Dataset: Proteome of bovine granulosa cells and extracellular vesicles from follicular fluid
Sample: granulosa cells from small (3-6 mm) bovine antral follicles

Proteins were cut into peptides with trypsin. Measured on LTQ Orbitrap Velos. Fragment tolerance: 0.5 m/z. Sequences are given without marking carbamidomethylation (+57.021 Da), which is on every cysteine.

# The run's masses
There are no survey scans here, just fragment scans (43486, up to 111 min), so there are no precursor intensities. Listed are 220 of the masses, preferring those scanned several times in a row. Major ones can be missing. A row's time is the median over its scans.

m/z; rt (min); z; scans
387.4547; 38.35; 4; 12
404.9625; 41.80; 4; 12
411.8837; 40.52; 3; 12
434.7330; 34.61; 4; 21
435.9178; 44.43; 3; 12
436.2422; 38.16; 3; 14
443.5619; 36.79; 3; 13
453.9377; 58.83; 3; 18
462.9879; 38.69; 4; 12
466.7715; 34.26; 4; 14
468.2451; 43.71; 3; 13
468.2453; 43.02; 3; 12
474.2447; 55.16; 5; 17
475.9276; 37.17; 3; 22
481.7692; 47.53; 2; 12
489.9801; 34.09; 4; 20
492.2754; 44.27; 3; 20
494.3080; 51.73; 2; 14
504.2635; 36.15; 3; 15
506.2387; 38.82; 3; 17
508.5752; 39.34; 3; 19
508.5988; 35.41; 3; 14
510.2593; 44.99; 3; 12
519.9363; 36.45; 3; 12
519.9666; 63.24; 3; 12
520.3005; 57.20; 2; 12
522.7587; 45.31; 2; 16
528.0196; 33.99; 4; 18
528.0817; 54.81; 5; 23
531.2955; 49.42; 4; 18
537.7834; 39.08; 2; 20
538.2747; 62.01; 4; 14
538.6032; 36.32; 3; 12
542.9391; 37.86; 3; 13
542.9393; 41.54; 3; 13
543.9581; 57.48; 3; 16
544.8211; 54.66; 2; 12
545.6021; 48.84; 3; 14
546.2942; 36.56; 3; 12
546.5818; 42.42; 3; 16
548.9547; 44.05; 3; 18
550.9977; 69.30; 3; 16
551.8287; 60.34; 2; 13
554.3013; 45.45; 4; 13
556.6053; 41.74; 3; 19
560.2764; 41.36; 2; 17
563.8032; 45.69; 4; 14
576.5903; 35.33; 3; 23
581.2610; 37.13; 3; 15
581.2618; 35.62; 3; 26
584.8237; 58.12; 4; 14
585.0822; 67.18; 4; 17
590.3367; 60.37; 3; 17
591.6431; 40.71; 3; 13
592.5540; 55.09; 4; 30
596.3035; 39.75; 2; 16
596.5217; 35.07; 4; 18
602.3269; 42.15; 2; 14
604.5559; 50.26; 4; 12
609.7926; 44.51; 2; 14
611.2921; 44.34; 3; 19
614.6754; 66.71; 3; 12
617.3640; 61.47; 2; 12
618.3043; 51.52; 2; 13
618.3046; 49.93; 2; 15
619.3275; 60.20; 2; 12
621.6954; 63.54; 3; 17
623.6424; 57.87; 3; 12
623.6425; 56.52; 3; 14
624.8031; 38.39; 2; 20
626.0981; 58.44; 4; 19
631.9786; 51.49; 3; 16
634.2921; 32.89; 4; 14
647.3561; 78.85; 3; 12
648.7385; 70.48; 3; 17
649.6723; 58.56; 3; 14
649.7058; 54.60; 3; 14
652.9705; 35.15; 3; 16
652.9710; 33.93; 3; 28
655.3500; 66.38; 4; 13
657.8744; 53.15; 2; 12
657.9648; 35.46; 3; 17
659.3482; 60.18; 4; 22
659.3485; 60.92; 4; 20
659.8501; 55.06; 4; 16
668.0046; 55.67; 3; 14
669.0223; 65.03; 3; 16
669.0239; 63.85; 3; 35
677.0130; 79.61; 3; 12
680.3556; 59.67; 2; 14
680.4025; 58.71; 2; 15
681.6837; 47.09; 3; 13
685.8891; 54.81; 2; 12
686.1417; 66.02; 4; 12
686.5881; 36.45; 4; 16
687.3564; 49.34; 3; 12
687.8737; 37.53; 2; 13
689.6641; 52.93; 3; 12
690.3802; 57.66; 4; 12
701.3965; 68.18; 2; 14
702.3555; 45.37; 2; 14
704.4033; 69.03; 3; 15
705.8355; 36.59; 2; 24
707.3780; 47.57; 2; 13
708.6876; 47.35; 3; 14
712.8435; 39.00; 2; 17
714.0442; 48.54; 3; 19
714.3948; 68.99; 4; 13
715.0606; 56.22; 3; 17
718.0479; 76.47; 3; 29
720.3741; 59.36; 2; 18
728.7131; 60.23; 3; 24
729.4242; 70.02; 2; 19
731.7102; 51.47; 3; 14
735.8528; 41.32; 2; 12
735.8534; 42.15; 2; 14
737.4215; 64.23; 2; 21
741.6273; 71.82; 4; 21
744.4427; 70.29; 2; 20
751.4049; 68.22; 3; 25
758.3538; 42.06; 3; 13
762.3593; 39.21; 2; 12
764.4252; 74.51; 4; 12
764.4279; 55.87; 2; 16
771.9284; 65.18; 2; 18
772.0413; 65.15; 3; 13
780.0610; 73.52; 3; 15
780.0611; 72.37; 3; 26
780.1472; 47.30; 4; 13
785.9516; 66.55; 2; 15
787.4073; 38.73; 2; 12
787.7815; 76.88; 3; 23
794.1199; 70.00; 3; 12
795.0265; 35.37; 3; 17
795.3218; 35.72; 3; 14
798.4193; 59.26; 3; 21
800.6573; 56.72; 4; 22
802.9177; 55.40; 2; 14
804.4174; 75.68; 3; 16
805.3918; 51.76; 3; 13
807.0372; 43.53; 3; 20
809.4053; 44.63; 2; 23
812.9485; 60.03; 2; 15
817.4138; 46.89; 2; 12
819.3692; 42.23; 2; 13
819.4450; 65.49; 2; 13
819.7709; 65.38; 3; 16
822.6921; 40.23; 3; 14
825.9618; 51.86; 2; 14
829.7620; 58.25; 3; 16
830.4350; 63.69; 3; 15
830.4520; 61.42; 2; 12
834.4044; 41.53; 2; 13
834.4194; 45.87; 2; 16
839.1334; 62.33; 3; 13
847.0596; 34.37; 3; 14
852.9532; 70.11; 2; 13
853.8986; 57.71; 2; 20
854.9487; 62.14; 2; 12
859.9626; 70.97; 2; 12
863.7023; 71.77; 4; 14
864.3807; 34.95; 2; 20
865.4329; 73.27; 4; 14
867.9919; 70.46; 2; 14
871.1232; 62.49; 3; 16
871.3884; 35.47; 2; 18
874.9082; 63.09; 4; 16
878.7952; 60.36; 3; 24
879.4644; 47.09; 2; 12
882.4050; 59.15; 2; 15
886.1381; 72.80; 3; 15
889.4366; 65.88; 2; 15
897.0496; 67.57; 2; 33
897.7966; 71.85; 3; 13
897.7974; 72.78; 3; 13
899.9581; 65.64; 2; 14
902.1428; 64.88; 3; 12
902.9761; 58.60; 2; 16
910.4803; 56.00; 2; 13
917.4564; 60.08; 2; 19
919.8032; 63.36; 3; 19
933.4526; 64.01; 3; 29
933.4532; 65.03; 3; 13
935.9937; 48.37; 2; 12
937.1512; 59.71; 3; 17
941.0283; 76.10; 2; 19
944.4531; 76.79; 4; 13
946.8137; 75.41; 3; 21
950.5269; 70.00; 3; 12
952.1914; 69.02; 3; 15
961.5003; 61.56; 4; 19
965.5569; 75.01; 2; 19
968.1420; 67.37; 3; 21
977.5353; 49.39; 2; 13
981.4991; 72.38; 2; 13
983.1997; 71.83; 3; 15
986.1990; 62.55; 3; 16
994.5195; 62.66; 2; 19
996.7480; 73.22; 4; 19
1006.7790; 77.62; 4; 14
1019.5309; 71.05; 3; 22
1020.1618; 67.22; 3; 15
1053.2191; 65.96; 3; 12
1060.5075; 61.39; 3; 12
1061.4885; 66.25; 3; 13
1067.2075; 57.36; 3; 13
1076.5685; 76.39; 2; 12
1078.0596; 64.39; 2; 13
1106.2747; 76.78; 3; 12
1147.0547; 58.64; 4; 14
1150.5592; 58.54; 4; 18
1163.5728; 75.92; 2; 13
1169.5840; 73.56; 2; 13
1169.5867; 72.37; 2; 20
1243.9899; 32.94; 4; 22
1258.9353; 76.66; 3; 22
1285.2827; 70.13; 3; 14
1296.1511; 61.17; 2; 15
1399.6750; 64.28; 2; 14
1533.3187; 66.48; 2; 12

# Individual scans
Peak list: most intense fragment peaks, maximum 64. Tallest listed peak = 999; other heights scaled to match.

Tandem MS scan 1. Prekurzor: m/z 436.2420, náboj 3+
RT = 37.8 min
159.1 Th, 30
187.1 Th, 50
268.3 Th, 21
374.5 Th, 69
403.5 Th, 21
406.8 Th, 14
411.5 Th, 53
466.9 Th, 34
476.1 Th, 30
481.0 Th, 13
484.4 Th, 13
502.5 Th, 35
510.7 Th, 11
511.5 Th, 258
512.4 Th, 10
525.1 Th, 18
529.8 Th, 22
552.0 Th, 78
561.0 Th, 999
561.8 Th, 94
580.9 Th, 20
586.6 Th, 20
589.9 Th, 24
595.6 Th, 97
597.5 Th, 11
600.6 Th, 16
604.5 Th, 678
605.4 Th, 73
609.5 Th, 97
Peptide matches: {"VSVAEHSLHLSK": "99%"}
Protein: Peroxiredoxin-4 (PRDX4, Q9BGI2)
What each peak is: 159.1: a2, 187.1: b2, 411.5: y7^2, 476.1: y8^2, 511.5: y9^2, 561.0: y10^2, 580.9: b11^2, 595.6: y11-H2O^2, 604.5: y11^2

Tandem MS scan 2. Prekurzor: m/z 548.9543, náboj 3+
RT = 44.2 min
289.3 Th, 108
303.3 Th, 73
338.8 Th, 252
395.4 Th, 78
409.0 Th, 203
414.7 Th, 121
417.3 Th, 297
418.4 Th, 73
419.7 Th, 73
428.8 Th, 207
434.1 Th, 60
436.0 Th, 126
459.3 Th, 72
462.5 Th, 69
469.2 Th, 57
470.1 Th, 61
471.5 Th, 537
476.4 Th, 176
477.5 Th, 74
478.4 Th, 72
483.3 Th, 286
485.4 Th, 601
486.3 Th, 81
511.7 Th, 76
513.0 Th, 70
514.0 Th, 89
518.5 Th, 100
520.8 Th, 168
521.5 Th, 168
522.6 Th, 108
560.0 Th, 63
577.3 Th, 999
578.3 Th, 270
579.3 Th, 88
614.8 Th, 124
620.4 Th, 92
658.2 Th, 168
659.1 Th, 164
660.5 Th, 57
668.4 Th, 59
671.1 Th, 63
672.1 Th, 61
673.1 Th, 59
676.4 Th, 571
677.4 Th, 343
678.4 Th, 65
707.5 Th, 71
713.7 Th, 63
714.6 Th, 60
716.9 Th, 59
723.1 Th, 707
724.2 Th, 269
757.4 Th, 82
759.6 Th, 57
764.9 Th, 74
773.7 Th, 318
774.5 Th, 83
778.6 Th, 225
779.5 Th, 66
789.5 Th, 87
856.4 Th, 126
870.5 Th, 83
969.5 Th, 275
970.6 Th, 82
Peptide matches: {"VTEGRVDVLVCNAGR": "99%"}
Protein: Hydroxysteroid (17-beta) dehydrogenase 1 (HSD17B1, Q1JQD0)
What each peak is: 289.3: y5^2, 303.3: y3, 338.8: y6^2, 395.4: y7^2, 417.3: y4, 418.4: y4 13C, 428.8: b8^2, 476.4: b9-H2O^2 or y13-H2O^3, 485.4: b9^2, 577.3: y5, 578.3: y5 13C, 614.8: b11^2, 676.4: y6, 707.5: b13^2, 723.1: y13^2, 757.4: b7, 773.7: y14^2, 789.5: y7, 856.4: b8, 969.5: b9, 970.6: b9 13C

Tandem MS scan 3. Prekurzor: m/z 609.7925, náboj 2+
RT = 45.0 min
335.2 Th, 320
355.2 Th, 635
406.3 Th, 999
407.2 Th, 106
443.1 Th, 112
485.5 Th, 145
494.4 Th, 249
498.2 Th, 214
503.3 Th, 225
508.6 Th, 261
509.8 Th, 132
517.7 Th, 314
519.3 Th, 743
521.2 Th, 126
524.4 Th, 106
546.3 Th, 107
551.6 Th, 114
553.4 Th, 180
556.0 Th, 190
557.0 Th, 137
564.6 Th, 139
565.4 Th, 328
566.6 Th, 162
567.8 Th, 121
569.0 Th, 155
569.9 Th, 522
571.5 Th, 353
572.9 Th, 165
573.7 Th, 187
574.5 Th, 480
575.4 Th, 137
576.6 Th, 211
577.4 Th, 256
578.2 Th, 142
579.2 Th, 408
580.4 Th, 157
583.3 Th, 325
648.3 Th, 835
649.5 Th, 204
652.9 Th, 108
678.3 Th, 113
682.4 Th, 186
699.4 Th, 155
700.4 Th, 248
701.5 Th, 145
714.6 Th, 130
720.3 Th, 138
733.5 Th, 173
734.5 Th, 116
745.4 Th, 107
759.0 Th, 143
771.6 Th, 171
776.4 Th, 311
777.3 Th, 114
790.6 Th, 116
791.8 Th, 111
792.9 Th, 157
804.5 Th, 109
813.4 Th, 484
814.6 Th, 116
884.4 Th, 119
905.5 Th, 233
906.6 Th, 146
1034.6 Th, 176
Peptide matches: {"ALEEQEIACR": "99%"}
Protein: Procollagen galactosyltransferase 1 (COLGALT1, A5PK45)
What each peak is: 335.2: y2, 406.3: y3, 407.2: y3 13C, 443.1: b4, 517.7: y8^2, 519.3: y4, 571.5: b5, 574.5: y9^2, 648.3: y5, 649.5: y5 13C, 682.4: b6-H2O, 700.4: b6, 701.5: b6 13C, 776.4: y6, 777.3: y6 13C, 813.4: b7, 884.4: b8, 905.5: y7, 906.6: y7 13C, 1034.6: y8

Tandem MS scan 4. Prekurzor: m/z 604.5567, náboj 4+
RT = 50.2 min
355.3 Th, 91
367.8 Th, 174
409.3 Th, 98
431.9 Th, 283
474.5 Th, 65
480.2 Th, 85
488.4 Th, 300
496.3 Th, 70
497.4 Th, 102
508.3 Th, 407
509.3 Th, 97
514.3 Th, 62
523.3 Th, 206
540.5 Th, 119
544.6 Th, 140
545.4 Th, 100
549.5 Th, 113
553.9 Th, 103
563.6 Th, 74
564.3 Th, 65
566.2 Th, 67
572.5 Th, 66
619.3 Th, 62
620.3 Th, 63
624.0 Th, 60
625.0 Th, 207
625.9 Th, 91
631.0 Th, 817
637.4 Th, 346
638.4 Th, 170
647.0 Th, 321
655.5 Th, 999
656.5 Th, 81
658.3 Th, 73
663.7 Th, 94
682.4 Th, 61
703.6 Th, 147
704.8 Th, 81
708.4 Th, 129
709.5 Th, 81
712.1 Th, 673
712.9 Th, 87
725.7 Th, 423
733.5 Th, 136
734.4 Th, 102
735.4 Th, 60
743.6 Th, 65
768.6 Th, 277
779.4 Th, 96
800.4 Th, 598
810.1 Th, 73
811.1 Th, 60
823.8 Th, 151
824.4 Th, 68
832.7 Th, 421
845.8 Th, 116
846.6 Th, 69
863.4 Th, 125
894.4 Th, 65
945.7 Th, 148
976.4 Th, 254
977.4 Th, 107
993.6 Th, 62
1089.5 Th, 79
Peptide matches: {"QLFHPEQLITGKEDAANNYAR": "99%"}
Protein: Tubulin alpha-1B chain (P81947) (or a close relative)
What each peak is: 409.3: y3, 497.4: b8^2, 508.3: b13^3 or b4-H2O, 523.3: y4, 553.9: b9^2, 619.3: y5-H2O, 620.3: y5-NH3, 624.0: b11-H2O^2, 631.0: y17^3, 637.4: y5, 638.4: y5 13C, 655.5: y12^2, 708.4: y6, 712.1: y13^2, 725.7: y19^3, 768.6: y14^2, 779.4: y7, 810.1: b14-H2O^2, 832.7: y15^2, 863.4: b7-NH3, 894.4: y8, 945.7: y17^2, 976.4: b8-NH3, 977.4: b8-NH3 13C, 993.6: b8

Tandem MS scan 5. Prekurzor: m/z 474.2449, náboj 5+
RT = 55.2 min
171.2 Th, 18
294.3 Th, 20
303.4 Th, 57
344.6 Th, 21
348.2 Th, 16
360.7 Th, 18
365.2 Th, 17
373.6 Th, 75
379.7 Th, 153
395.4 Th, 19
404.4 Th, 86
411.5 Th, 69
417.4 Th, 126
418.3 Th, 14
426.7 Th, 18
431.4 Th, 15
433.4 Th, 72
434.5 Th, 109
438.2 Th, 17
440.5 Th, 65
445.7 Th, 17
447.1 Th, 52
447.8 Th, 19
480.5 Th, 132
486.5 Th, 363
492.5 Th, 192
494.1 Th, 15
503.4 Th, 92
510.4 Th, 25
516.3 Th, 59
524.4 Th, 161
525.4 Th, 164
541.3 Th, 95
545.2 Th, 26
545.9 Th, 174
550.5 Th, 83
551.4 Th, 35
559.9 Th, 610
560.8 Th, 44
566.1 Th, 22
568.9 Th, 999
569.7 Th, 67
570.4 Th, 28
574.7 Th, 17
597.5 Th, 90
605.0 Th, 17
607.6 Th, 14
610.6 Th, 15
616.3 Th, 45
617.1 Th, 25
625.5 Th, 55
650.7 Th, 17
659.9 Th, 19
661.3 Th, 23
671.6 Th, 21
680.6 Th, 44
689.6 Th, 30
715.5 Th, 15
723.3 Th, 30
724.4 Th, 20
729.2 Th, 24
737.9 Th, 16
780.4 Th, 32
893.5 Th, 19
Peptide matches: {"AVEHLDDLPGALSELSDLHAHK": "99%"}
Protein: Hemoglobin subunit alpha (HBA, P01966) (or a close relative)
What each peak is: 404.4: y7^2, 417.4: y11^3, 492.5: y14^3 or y4, 524.4: b10^2, 525.4: y9^2, 550.5: b5 or b11-H2O^2, 559.9: b11^2, 568.9: y10^2, 625.5: y11^2, 780.4: b7

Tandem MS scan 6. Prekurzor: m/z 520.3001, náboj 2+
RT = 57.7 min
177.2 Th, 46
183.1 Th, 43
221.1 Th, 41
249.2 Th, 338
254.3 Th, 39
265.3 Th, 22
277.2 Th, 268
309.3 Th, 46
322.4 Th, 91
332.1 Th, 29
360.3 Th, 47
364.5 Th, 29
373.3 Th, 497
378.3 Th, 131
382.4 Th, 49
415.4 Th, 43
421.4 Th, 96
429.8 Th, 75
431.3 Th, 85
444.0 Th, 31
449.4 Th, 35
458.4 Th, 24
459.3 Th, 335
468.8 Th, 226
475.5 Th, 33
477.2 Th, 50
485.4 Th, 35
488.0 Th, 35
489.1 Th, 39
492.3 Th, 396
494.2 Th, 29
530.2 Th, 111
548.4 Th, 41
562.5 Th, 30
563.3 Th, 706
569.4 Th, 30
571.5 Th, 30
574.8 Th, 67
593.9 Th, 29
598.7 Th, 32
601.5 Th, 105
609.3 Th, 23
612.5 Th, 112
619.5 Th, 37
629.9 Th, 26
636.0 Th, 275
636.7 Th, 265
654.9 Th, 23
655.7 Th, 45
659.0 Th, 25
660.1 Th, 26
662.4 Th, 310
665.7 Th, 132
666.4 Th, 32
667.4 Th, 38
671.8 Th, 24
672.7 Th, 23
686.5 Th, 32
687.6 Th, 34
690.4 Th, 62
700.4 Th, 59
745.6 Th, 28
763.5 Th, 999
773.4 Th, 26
Peptide matches: {"YLTVAAVFR": "99%"}
Protein: Tubulin beta-5 chain (TUBB5, Q2KJD0) (or a close relative)
What each peak is: 249.2: a2, 277.2: b2, 322.4: y2, 360.3: b3-H2O, 373.3: y7-H2O^2, 378.3: b3, 421.4: y3, 459.3: b4-H2O, 492.3: y4, 548.4: b5, 563.3: y5, 601.5: b6-H2O, 619.5: b6, 662.4: y6, 700.4: b7-H2O, 763.5: y7

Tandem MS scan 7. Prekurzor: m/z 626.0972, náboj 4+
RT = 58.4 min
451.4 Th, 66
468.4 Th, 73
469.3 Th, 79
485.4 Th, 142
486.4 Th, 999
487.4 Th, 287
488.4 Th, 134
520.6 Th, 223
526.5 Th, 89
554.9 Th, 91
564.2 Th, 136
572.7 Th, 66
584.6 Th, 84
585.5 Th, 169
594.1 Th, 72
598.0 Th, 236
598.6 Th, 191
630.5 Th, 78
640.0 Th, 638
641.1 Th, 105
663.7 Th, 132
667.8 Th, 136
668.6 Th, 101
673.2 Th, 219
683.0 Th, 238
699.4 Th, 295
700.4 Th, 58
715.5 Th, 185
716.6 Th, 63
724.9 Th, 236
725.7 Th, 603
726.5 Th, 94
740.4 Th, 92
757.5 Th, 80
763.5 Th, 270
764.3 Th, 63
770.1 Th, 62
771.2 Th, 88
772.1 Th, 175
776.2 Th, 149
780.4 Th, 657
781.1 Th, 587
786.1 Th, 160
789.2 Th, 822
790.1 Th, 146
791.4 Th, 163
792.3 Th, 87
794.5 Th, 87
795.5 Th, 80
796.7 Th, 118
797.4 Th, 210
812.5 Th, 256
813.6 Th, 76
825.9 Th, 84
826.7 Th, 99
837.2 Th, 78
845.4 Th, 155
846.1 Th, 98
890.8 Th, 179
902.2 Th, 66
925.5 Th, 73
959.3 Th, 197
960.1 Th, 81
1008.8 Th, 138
Peptide matches: {"(+42.01)-ATLKDQLIQNLLKEEHVPQNK": "98%"}
Protein: L-lactate dehydrogenase A chain (LDHA, P19858)
What each peak is: 468.4: y4-H2O, 469.3: y4-NH3, 486.4: y4, 487.4: y4 13C, 584.6: b10^2, 585.5: y5, 640.0: b16^3, 699.4: b6, 700.4: b6 13C, 724.9: y12^2, 789.2: y13^2, 794.5: b7-H2O, 812.5: b7, 813.6: b7 13C, 890.8: b15^2, 902.2: y15^2, 925.5: b8, 959.3: b16^2, 1008.8: b17^2

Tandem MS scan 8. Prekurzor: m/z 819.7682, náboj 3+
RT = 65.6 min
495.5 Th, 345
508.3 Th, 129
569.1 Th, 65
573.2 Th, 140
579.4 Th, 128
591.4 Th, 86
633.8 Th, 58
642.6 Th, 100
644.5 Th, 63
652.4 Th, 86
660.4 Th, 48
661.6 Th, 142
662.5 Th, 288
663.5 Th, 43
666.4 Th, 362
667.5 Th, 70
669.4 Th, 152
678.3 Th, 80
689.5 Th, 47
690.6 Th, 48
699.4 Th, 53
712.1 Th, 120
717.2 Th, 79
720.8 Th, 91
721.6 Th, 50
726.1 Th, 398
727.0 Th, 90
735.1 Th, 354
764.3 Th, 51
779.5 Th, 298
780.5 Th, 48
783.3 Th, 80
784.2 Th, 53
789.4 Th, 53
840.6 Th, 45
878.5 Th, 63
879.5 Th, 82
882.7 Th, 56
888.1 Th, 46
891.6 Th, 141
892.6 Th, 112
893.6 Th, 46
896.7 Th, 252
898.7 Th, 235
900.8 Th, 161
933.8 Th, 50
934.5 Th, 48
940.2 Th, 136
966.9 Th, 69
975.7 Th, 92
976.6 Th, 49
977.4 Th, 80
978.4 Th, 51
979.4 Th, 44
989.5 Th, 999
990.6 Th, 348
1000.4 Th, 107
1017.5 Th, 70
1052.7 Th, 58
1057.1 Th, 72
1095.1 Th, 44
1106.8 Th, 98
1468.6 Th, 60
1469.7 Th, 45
Peptide matches: {"IHQVLAPSCLDSFPLLSAYVAR": "99%"}
Protein: Glutathione S-transferase P (GSTP1, P28801)
What each peak is: 495.5: y9^2, 508.3: y4, 579.4: y5, 591.4: b5, 644.5: b6-H2O, 652.4: b12-H2O^2, 661.6: b12^2, 662.5: b6, 663.5: b6 13C, 666.4: y6, 667.5: y6 13C, 726.1: b13-H2O^2 or y13^2, 735.1: b13^2, 779.5: y7, 780.5: y7 13C, 783.3: b14^2, 892.6: y8, 893.6: y8 13C, 896.7: b16^2, 898.7: y16^2, 940.2: b17^2, 975.7: b18^2, 989.5: y9, 1057.1: b19^2, 1095.1: y20-H2O^2, 1106.8: b20^2

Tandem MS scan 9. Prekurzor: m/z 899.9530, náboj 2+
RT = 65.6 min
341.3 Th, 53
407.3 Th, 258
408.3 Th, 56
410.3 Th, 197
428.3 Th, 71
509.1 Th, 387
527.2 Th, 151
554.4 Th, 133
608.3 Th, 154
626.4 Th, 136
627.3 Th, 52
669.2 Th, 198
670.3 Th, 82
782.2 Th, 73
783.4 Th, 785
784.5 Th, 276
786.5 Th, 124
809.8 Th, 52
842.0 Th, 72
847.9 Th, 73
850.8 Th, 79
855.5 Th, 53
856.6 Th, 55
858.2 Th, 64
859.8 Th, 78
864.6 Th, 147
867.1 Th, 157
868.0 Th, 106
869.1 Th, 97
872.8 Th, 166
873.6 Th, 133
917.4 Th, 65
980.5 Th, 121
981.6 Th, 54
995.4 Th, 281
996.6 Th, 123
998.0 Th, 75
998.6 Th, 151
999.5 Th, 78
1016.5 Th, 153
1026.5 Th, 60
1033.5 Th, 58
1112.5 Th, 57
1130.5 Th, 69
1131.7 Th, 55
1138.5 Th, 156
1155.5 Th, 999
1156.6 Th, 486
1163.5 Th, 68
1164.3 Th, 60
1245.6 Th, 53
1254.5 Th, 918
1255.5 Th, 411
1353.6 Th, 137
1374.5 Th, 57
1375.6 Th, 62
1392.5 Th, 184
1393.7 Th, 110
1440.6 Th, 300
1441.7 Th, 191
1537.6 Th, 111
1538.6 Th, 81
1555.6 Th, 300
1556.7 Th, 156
Peptide matches: {"TGTVSVVCLVNDFYPK": "99%"}
Protein: IGK protein (IGK, Q05B55)
What each peak is: 407.3: y3, 408.3: y3 13C, 527.2: b6-H2O, 554.4: y4, 626.4: b7-H2O, 669.2: y5, 670.3: y5 13C, 783.4: y6, 784.5: y6 13C, 917.4: b9, 995.4: y8, 996.6: y8 13C, 1016.5: b10, 1112.5: b11-H2O, 1130.5: b11, 1131.7: b11 13C, 1138.5: y9-NH3, 1155.5: y9, 1156.6: y9 13C, 1245.6: b12, 1254.5: y10, 1255.5: y10 13C, 1353.6: y11, 1374.5: b13-H2O, 1375.6: b13-NH3, 1392.5: b13, 1393.7: b13 13C, 1440.6: y12, 1441.7: y12 13C, 1537.6: b14-H2O, 1555.6: b14, 1556.7: b14 13C

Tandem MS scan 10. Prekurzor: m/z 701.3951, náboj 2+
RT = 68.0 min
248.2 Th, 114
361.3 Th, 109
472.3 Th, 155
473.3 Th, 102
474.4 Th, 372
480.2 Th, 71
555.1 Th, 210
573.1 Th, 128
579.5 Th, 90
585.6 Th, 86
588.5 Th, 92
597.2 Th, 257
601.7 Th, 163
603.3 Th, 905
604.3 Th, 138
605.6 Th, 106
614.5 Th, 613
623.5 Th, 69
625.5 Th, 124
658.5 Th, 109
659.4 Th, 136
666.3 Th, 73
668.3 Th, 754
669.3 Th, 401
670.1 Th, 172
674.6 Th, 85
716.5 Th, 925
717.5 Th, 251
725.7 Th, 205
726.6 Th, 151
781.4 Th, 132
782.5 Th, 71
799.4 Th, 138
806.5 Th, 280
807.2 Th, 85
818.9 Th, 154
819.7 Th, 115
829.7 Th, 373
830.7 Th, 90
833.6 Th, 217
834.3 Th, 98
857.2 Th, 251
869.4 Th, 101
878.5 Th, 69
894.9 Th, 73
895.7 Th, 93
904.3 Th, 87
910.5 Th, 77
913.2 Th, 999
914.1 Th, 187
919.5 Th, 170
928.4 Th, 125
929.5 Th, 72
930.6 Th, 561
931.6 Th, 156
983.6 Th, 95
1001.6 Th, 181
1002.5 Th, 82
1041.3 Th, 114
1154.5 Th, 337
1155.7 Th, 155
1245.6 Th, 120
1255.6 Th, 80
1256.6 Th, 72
Peptide matches: {"GVDEATIIEILTK": "99%"}
Protein: Annexin A1 (ANXA1, P46193)
What each peak is: 248.2: y2, 361.3: y3, 472.3: b5, 474.4: y4, 573.1: b6, 603.3: y5, 604.3: y5 13C, 614.5: y11-H2O^2, 623.5: y11^2, 668.3: b7-H2O, 669.3: b7-H2O 13C, 716.5: y6, 717.5: y6 13C, 781.4: b8-H2O, 799.4: b8, 829.7: y7, 830.7: y7 13C, 910.5: b9-H2O, 928.4: b9, 929.5: b9 13C, 930.6: y8, 931.6: y8 13C, 983.6: y9-H2O, 1001.6: y9, 1002.5: y9 13C, 1245.6: y11, 1255.6: b12, 1256.6: b12 13C

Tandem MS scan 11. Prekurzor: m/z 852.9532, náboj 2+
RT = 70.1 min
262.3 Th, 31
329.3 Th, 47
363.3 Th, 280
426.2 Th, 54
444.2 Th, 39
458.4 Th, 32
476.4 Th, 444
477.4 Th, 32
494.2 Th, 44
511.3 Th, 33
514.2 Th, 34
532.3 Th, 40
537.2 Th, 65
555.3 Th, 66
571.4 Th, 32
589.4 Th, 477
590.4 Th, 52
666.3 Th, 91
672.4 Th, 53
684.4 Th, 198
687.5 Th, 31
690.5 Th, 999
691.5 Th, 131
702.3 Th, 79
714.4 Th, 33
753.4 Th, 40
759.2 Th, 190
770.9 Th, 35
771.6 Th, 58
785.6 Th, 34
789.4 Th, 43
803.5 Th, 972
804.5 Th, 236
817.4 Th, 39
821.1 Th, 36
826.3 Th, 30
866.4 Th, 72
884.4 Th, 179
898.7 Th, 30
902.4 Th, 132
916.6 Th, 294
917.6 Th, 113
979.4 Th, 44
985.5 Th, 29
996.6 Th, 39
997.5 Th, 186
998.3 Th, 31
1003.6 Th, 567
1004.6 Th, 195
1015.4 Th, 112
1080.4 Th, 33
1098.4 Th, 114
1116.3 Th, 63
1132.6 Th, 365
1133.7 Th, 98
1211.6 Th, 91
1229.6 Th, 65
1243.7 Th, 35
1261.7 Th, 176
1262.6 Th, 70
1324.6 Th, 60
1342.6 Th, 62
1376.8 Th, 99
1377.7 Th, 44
Peptide matches: {"GLGTDEESILTLLTSR": "99%"}
Protein: a variant or close relative of Annexin A5 (ANXA5, P81287)
What each peak is: 262.3: y2, 363.3: y3, 426.2: b5-H2O, 444.2: b5, 458.4: y4-H2O, 476.4: y4, 477.4: y4 13C, 555.3: b6-H2O, 571.4: y5-H2O, 589.4: y5, 590.4: y5 13C, 672.4: y6-H2O, 684.4: b7-H2O, 690.5: y6, 691.5: y6 13C, 702.3: b7, 759.2: y14-H2O^2, 785.6: y7-H2O, 789.4: b8, 803.5: y7, 804.5: y7 13C, 884.4: b9-H2O, 898.7: y8-H2O, 902.4: b9, 916.6: y8, 917.6: y8 13C, 985.5: y9-H2O, 997.5: b10-H2O, 998.3: b10-H2O 13C, 1003.6: y9, 1004.6: y9 13C, 1015.4: b10, 1098.4: b11-H2O, 1132.6: y10, 1133.7: y10 13C, 1211.6: b12-H2O, 1229.6: b12, 1243.7: y11-H2O, 1261.7: y11, 1262.6: y11 13C, 1324.6: b13-H2O, 1342.6: b13, 1376.8: y12, 1377.7: y12 13C

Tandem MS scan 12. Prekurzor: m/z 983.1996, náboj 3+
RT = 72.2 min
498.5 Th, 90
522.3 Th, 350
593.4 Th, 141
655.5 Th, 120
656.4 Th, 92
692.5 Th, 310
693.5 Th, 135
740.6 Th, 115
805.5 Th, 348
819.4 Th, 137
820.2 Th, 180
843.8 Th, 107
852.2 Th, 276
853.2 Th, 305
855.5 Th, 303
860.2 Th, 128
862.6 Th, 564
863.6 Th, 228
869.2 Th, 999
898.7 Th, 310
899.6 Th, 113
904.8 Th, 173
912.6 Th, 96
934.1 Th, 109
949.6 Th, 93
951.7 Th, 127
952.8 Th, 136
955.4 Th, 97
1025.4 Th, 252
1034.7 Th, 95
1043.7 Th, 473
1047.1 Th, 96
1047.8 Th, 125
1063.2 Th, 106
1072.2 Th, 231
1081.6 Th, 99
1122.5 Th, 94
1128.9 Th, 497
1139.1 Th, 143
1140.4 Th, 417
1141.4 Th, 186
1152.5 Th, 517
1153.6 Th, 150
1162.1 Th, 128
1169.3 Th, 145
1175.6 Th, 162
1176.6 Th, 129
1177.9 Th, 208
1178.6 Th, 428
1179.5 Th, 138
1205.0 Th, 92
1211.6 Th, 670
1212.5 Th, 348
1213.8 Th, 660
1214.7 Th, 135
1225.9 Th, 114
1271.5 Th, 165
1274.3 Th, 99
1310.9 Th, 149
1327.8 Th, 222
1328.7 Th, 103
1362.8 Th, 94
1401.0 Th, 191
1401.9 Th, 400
Peptide matches: {"TIVAINKDPEAPIFQVADYGIVADLFK": "99%"}
Protein: Electron transfer flavoprotein subunit alpha, mitochondrial (ETFA, Q2KJE4)
What each peak is: 498.5: b5, 522.3: y4, 593.4: y5, 692.5: y6, 693.5: y6 13C, 740.6: b7, 805.5: y7, 819.4: b15^2, 855.5: b8, 860.2: b16-H2O^2, 862.6: y8, 863.6: y8 13C, 869.2: b16^2, 898.7: y16^2, 904.8: b17^2, 934.1: y17^2, 949.6: y26^3, 1025.4: y9, 1034.7: b19-H2O^2, 1043.7: b19^2, 1047.1: y19^2, 1063.2: b20-H2O^2, 1072.2: b20^2, 1081.6: b10, 1122.5: y10-H2O, 1128.9: b21^2, 1140.4: y10, 1141.4: y10 13C, 1152.5: b11, 1153.6: b11 13C, 1178.6: b22^2, 1211.6: y11, 1212.5: y11 13C, 1213.8: b23^2, 1225.9: y22^2, 1271.5: b24^2, 1327.8: b25^2, 1362.8: b13

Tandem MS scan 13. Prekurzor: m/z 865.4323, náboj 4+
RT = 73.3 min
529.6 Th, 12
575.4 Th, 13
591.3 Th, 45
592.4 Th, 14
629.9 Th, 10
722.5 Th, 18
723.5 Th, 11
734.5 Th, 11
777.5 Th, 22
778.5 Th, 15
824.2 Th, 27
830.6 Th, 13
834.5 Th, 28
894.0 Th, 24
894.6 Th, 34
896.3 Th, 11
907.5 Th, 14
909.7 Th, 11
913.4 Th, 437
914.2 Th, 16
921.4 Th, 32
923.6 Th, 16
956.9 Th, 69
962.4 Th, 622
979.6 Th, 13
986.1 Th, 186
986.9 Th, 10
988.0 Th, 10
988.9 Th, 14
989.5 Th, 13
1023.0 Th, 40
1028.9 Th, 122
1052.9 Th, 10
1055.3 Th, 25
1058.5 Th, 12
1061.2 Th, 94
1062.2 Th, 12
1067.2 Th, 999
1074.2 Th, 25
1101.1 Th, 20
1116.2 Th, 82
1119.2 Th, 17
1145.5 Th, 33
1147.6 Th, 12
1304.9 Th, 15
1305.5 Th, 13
Peptide matches: {"LFDQAFGLPRLPEEWSQWLSHSGWPGYVR": "99%"}
Protein: Heat shock protein beta-1 (HSPB1, Q3T149)
What each peak is: 591.3: y5, 592.4: y5 13C, 777.5: y6, 824.2: y20^3, 834.5: y7, 913.4: y23^3, 921.4: y8, 962.4: y24^3, 986.1: y25^3, 1028.9: y26^3, 1061.2: y27-H2O^3 or y27-NH3^3, 1067.2: y27^3, 1116.2: y28^3

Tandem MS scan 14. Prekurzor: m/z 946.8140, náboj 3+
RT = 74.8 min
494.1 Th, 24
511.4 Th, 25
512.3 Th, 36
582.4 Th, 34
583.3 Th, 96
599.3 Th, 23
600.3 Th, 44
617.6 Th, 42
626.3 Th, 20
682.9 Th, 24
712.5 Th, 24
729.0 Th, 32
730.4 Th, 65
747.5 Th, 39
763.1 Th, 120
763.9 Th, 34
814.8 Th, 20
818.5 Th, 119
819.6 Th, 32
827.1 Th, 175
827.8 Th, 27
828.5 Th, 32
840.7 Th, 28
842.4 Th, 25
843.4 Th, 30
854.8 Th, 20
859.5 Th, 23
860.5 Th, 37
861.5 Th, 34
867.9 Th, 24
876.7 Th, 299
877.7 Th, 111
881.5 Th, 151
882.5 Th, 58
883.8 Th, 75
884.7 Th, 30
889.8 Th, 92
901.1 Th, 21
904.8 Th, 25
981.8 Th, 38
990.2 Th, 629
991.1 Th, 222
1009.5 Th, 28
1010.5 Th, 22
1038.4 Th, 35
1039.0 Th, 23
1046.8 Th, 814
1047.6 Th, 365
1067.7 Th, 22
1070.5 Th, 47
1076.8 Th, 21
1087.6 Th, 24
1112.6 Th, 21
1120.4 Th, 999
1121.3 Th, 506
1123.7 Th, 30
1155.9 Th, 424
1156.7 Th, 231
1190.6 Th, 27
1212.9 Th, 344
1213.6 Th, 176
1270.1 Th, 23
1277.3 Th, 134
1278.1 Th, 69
Peptide matches: {"GDLENAFLNLVQCIQNKPLYFADR": "99%"}
Protein: Annexin A2 (ANXA2, P04272)
What each peak is: 583.3: b6-NH3, 600.3: b6, 730.4: b7-NH3, 747.5: b7, 763.1: y12^2, 827.1: y13^2, 842.4: b8-H2O, 843.4: b8-NH3, 860.5: b8, 876.7: y14^2, 881.5: y7, 882.5: y7 13C, 889.8: y22^3, 990.2: y16^2, 1009.5: y8, 1010.5: y8 13C, 1046.8: y17^2, 1070.5: b10-NH3, 1087.6: b10, 1120.4: y18^2, 1123.7: y9, 1155.9: y19^2, 1212.9: y20^2, 1277.3: y21^2

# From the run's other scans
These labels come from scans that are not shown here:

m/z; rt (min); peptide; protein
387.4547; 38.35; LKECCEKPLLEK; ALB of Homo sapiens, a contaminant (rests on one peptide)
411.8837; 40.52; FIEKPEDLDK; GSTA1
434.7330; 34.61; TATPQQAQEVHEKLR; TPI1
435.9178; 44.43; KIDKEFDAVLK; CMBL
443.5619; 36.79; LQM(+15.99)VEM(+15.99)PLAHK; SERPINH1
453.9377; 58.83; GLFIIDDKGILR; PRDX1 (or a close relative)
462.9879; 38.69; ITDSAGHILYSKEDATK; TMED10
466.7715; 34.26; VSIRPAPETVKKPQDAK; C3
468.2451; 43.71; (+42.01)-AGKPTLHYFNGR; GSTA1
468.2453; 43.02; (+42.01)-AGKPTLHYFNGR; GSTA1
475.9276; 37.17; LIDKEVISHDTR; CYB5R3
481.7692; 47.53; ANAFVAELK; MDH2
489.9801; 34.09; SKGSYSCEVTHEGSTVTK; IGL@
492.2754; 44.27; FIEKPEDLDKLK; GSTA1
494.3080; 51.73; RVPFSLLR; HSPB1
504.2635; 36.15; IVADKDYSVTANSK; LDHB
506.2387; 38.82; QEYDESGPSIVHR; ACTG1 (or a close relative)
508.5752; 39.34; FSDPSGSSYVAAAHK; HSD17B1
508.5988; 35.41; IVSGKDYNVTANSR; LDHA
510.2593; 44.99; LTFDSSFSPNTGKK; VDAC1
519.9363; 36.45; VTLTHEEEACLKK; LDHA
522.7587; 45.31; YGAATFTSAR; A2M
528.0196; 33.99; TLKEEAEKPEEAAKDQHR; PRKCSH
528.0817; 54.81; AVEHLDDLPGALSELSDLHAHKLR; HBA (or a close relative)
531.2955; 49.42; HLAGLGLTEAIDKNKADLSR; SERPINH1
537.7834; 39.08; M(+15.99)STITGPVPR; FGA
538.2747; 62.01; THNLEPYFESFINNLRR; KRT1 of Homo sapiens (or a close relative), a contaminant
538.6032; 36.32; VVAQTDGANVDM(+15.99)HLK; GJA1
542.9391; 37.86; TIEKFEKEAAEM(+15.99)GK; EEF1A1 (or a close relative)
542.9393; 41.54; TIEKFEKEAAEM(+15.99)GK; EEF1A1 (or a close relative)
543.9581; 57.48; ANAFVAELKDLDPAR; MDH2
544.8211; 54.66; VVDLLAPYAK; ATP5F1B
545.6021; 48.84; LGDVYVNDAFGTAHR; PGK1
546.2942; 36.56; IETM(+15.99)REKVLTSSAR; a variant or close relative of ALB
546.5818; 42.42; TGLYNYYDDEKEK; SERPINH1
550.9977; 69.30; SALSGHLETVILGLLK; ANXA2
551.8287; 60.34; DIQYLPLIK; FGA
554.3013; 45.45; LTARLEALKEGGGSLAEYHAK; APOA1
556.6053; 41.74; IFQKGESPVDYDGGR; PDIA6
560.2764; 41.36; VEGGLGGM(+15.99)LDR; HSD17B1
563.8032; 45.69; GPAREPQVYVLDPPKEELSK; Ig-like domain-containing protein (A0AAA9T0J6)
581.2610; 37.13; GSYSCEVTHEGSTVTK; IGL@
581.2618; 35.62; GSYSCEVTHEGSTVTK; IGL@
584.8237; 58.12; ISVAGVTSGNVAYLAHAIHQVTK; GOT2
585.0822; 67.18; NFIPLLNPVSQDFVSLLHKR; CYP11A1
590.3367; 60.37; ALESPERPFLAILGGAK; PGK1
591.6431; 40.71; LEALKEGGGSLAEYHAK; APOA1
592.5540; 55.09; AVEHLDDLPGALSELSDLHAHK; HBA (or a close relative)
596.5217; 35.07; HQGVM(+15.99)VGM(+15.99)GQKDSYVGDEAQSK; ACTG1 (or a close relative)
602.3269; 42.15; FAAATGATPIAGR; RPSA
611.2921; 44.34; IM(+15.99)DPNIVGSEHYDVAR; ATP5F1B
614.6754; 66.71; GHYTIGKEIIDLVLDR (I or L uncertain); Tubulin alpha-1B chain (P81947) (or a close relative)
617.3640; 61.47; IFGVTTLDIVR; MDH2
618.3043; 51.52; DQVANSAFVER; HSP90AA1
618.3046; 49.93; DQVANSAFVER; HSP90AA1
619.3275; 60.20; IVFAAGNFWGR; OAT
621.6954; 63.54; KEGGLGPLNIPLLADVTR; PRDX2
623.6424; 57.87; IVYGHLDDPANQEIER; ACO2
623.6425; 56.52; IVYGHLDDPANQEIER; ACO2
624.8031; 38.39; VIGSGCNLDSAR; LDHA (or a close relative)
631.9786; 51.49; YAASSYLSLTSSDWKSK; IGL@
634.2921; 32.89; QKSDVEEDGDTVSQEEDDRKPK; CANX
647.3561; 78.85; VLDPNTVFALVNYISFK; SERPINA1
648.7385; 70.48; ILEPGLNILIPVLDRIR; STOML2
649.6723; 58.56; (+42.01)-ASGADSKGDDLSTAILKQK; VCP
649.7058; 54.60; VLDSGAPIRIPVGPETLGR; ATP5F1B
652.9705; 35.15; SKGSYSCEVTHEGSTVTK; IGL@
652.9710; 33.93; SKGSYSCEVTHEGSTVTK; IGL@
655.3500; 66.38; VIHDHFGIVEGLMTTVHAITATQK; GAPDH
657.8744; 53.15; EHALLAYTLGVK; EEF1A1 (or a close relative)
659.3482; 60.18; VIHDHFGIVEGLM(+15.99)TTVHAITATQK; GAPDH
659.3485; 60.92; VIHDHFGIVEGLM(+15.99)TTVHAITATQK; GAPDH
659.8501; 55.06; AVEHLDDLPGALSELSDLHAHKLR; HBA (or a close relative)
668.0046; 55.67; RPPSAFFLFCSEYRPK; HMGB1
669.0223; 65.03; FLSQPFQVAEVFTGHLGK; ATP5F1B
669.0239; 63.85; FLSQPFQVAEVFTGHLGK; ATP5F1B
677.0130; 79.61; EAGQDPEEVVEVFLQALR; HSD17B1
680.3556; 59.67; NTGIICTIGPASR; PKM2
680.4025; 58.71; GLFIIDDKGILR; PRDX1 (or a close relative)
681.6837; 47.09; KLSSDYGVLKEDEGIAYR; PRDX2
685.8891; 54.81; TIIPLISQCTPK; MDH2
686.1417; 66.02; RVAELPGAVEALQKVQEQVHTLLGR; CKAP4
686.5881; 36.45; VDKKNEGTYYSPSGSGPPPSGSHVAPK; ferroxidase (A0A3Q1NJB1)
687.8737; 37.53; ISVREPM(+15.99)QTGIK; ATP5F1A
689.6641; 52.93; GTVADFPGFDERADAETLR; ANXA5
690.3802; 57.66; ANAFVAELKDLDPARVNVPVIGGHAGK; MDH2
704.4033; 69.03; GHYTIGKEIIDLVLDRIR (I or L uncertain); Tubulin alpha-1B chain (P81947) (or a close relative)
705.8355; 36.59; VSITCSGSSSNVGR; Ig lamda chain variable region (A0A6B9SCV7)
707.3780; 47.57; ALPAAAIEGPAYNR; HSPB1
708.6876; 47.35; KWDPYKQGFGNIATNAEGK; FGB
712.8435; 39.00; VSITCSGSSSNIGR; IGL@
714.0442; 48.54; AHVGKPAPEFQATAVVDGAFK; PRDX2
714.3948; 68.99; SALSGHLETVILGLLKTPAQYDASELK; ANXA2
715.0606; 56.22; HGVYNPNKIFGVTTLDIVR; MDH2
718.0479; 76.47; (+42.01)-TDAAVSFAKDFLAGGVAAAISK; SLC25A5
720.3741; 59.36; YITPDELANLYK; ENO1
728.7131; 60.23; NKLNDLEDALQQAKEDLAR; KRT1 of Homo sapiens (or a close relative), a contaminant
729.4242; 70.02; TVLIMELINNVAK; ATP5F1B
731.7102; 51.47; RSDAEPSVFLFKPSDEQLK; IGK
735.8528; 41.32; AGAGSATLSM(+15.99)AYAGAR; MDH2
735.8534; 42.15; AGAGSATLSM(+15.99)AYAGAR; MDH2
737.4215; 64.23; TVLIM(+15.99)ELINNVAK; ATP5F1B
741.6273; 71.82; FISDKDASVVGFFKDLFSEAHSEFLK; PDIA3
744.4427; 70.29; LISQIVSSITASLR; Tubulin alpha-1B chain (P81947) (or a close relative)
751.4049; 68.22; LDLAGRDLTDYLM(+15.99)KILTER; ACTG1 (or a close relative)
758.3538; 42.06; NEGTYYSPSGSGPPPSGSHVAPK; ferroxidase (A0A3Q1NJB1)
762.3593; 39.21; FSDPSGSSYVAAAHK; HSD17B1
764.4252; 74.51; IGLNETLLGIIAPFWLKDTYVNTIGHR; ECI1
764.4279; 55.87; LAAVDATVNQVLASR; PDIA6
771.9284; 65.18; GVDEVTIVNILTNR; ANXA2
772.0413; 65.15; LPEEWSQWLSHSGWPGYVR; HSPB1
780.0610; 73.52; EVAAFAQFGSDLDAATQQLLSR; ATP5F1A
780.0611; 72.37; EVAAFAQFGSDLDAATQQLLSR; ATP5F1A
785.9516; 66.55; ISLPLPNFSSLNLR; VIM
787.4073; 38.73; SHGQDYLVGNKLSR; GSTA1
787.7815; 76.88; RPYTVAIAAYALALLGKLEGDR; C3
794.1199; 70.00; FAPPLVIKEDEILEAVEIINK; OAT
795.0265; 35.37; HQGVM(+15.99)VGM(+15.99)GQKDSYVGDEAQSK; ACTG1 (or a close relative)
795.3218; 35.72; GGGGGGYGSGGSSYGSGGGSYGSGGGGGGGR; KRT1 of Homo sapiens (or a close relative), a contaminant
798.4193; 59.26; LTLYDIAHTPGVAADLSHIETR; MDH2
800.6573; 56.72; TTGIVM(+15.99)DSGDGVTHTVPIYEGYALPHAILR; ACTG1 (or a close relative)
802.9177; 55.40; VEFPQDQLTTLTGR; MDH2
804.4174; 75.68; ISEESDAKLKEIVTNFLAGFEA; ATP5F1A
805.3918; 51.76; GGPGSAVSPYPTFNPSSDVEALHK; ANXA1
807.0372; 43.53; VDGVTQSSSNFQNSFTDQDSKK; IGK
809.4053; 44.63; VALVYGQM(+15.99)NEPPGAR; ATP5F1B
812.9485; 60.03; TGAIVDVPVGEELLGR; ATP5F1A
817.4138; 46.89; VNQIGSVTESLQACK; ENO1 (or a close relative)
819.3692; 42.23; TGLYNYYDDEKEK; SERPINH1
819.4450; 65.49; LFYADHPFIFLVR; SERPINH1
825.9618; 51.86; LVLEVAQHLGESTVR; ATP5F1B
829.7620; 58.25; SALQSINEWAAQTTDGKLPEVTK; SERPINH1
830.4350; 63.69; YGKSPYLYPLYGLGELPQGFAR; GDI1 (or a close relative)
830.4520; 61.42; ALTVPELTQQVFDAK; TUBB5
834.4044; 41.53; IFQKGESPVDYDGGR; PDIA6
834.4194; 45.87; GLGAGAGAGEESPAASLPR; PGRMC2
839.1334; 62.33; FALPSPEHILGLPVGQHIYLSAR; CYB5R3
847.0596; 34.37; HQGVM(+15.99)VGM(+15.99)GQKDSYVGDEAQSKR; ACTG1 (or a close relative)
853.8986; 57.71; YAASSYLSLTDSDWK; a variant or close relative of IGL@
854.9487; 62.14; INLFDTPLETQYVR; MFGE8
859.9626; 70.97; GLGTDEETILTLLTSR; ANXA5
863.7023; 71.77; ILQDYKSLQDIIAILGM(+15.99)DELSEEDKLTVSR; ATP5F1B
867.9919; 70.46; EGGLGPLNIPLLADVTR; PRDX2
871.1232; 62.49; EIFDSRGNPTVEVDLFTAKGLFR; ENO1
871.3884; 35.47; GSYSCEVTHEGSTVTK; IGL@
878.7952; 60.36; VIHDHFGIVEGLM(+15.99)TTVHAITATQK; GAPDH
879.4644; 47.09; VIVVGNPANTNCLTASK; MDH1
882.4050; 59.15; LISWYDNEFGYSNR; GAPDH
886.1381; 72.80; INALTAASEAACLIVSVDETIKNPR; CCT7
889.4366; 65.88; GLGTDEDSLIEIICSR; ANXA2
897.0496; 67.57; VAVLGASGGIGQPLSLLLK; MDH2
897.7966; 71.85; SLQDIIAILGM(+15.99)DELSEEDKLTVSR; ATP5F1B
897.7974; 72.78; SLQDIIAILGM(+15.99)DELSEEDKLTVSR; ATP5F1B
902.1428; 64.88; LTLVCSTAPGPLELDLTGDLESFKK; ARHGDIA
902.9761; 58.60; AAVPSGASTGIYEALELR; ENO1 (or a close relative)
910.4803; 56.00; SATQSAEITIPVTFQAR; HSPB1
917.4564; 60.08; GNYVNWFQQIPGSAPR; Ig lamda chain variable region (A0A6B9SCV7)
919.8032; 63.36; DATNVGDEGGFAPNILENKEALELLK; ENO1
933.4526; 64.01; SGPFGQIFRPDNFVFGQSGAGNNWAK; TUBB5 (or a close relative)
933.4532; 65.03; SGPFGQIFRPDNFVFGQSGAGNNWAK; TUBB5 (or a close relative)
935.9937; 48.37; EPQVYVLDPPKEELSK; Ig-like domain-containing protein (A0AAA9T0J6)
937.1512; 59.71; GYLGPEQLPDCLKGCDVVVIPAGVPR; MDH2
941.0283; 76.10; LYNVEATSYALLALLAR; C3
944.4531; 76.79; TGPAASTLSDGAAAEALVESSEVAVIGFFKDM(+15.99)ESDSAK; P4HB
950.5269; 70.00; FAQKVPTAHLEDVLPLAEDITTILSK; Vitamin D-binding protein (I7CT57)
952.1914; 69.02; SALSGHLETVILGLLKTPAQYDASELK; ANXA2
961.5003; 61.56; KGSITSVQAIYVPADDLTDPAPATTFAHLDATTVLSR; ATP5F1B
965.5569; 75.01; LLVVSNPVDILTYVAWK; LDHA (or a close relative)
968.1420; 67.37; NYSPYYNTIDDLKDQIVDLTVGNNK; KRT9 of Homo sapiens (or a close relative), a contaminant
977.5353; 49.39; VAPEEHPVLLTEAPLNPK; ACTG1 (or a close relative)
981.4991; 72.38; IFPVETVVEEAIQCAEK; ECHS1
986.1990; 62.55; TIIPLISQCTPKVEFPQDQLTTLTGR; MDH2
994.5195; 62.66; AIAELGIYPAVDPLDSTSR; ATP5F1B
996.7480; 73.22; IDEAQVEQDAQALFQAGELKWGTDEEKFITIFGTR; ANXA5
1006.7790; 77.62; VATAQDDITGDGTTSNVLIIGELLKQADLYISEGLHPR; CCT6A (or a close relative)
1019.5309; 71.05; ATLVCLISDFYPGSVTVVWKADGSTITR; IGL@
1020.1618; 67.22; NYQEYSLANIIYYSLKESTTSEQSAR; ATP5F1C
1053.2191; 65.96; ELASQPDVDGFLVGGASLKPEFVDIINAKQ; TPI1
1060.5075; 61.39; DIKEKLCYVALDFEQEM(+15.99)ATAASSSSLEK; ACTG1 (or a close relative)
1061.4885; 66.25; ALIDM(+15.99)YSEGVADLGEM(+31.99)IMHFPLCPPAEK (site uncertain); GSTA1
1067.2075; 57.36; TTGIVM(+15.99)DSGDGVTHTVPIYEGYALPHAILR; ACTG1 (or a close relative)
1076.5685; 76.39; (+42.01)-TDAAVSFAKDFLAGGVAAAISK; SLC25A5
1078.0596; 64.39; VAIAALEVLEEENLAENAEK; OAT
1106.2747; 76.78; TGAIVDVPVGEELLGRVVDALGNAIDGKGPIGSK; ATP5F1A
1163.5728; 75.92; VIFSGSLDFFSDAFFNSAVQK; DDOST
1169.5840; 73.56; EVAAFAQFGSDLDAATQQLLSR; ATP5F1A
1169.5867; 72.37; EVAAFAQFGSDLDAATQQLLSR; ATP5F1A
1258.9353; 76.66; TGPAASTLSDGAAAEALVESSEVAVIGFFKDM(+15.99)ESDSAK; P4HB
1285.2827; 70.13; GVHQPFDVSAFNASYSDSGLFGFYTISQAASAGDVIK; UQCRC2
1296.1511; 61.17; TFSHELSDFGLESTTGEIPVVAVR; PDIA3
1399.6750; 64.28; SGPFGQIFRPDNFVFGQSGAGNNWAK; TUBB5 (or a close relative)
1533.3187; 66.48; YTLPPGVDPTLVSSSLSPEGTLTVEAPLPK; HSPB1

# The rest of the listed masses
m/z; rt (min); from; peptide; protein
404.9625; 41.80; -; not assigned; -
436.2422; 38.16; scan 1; VSVAEHSLHLSK; PRDX4
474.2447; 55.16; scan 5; AVEHLDDLPGALSELSDLHAHK; HBA (or a close relative)
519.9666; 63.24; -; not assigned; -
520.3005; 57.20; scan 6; YLTVAAVFR; TUBB5 (or a close relative)
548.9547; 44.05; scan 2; VTEGRVDVLVCNAGR; HSD17B1
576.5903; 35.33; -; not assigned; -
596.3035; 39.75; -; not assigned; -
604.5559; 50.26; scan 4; QLFHPEQLITGKEDAANNYAR; Tubulin alpha-1B chain (P81947) (or a close relative)
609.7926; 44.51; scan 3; ALEEQEIACR; COLGALT1
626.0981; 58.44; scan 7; (+42.01)-ATLKDQLIQNLLKEEHVPQNK; LDHA
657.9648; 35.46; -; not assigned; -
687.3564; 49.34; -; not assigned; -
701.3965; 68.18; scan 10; GVDEATIIEILTK; ANXA1
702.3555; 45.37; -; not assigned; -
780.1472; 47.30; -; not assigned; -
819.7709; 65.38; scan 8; IHQVLAPSCLDSFPLLSAYVAR; GSTP1
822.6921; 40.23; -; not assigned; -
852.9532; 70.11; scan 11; GLGTDEESILTLLTSR; a variant or close relative of ANXA5
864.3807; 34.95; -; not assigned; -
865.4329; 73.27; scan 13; LFDQAFGLPRLPEEWSQWLSHSGWPGYVR; HSPB1
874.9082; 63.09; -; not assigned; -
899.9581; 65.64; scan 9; TGTVSVVCLVNDFYPK; IGK
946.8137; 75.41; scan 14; GDLENAFLNLVQCIQNKPLYFADR; ANXA2
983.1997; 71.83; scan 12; TIVAINKDPEAPIFQVADYGIVADLFK; ETFA
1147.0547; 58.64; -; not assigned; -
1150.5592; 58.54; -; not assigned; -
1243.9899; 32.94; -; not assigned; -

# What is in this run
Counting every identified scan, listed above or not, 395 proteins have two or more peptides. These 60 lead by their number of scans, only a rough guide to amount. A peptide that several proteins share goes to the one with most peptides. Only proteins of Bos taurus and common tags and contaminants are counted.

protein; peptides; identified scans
Albumin (ALB, P02769); 60; 5152
Serine protease 1 (PRSS1, P00760); 14; 5123
Keratin, type II cytoskeletal 1 (KRT1, P04264, Homo sapiens), a common contaminant; 24; 1603
Endoplasmin (HSP90B1, Q95M18); 34; 1215
Actin, cytoplasmic 2 (ACTG1, P63258); 33; 1113
Hemoglobin subunit beta (HBB, P02070); 13; 871
Serpin H1 (SERPINH1, Q2KJH6); 28; 669
Hemoglobin subunit alpha (HBA, P01966); 10; 597
Complement C3 (C3, Q2UVX4); 54; 586
Lactadherin (MFGE8, Q95114); 15; 531
Endoplasmic reticulum chaperone BiP (HSPA5, Q0VCX2); 21; 519
Neutral alpha-glucosidase AB (GANAB, F1N6Y1); 24; 514
Ig-like domain-containing protein (A0A3Q1M3L6); 18; 494
Malate dehydrogenase, mitochondrial (MDH2, Q32LG3); 29; 446
ATP synthase F(1) complex catalytic subunit beta, mitochondrial (ATP5F1B, P00829); 29; 440
Alpha-enolase (ENO1, Q9XSJ4); 38; 438
Tubulin alpha-1B chain (P81947) (or a close relative); 26; 422
Keratin, type I cytoskeletal 10 (KRT10, P13645, Homo sapiens), a common contaminant; 16; 417
Protein disulfide-isomerase A6 (PDIA6, A6QNL5); 22; 414
Heat shock protein HSP 90-alpha (HSP90AA1, Q76LV2); 19; 409
Immunoglobulin light chain, lambda gene cluster (IGL@, Q1RMN8); 16; 400
Glutathione S-transferase A1 (GSTA1, Q28035); 18; 387
Elongation factor 1-alpha 1 (EEF1A1, P68103); 15; 370
Glyceraldehyde-3-phosphate dehydrogenase (GAPDH, P10096); 17; 367
Annexin A5 (ANXA5, P81287); 33; 355
ATP synthase F(1) complex subunit alpha, mitochondrial (ATP5F1A, P19483); 30; 354
Serotransferrin (TF, Q29443); 23; 353
Protein disulfide-isomerase A3 (PDIA3, P38657); 26; 345
Heat shock cognate 71 kDa protein (HSPA8, P19120); 20; 338
Calreticulin (CALR, P52193); 16; 329
Tubulin beta-5 chain (TUBB5, Q2KJD0); 25; 298
Heat shock protein beta-1 (HSPB1, Q3T149); 14; 281
ADP/ATP translocase 3 (SLC25A6, P32007); 14; 277
Elongation factor 2 (EEF2, Q3SYU2); 19; 273
Protein disulfide-isomerase (P4HB, P05307); 25; 256
Fibrinogen gamma-B chain (FGG, P12799); 15; 241
Ig-like domain-containing protein (A0AAA9T0J6); 10; 238
Annexin A2 (ANXA2, P04272); 23; 220
Triosephosphate isomerase (TPI1, Q5E956); 21; 219
Heat shock protein HSP 90-beta (HSP90AB1, Q76LV1); 12; 202
L-lactate dehydrogenase A chain (LDHA, P19858); 15; 199
Phosphoglycerate kinase 1 (PGK1, Q3T0P6); 23; 181
Hydroxysteroid (17-beta) dehydrogenase 1 (HSD17B1, Q1JQD0); 18; 181
Dolichyl-diphosphooligosaccharide--protein glycosyltransferase subunit 1 (RPN1, A0AAA9TFB6); 12; 177
Apolipoprotein A-I (APOA1, P15497); 28; 175
Pyruvate kinase (PKM2, Q3ZC87); 18; 162
Non-selective voltage-gated ion channel VDAC1 (VDAC1, P45879); 19; 153
Serpin A3-1 (SERPINA3-1, Q9TTE1) (or a close relative); 9; 152
14-3-3 protein epsilon (YWHAE, P62261); 17; 147
60 kDa heat shock protein, mitochondrial (HSPD1, P31081); 23; 141
Prohibitin-2 (PHB2, Q2HJ97); 23; 139
Ornithine aminotransferase, mitochondrial (OAT, Q3ZCF5); 16; 137
Keratin, type II cytoskeletal 6A (KRT6A, P02538, Homo sapiens), a common contaminant; 10; 134
Sodium/potassium-transporting ATPase subunit alpha-1 (ATP1A1, Q08DA1); 13; 133
Aldo-keto reductase family 1 member B1 (AKR1B1, P16116); 17; 123
Fructose-bisphosphate aldolase (ALDOA, A0ABI0NJ70); 21; 122
Filamin A (FLNA, F1N169); 11; 122
Dolichyl-diphosphooligosaccharide--protein glycosyltransferase subunit 2 (RPN2, Q3SZI6); 5; 121
Aspartate aminotransferase, mitochondrial (GOT2, P12344); 19; 119
Peroxiredoxin-2 (PRDX2, Q9BGI3); 10; 118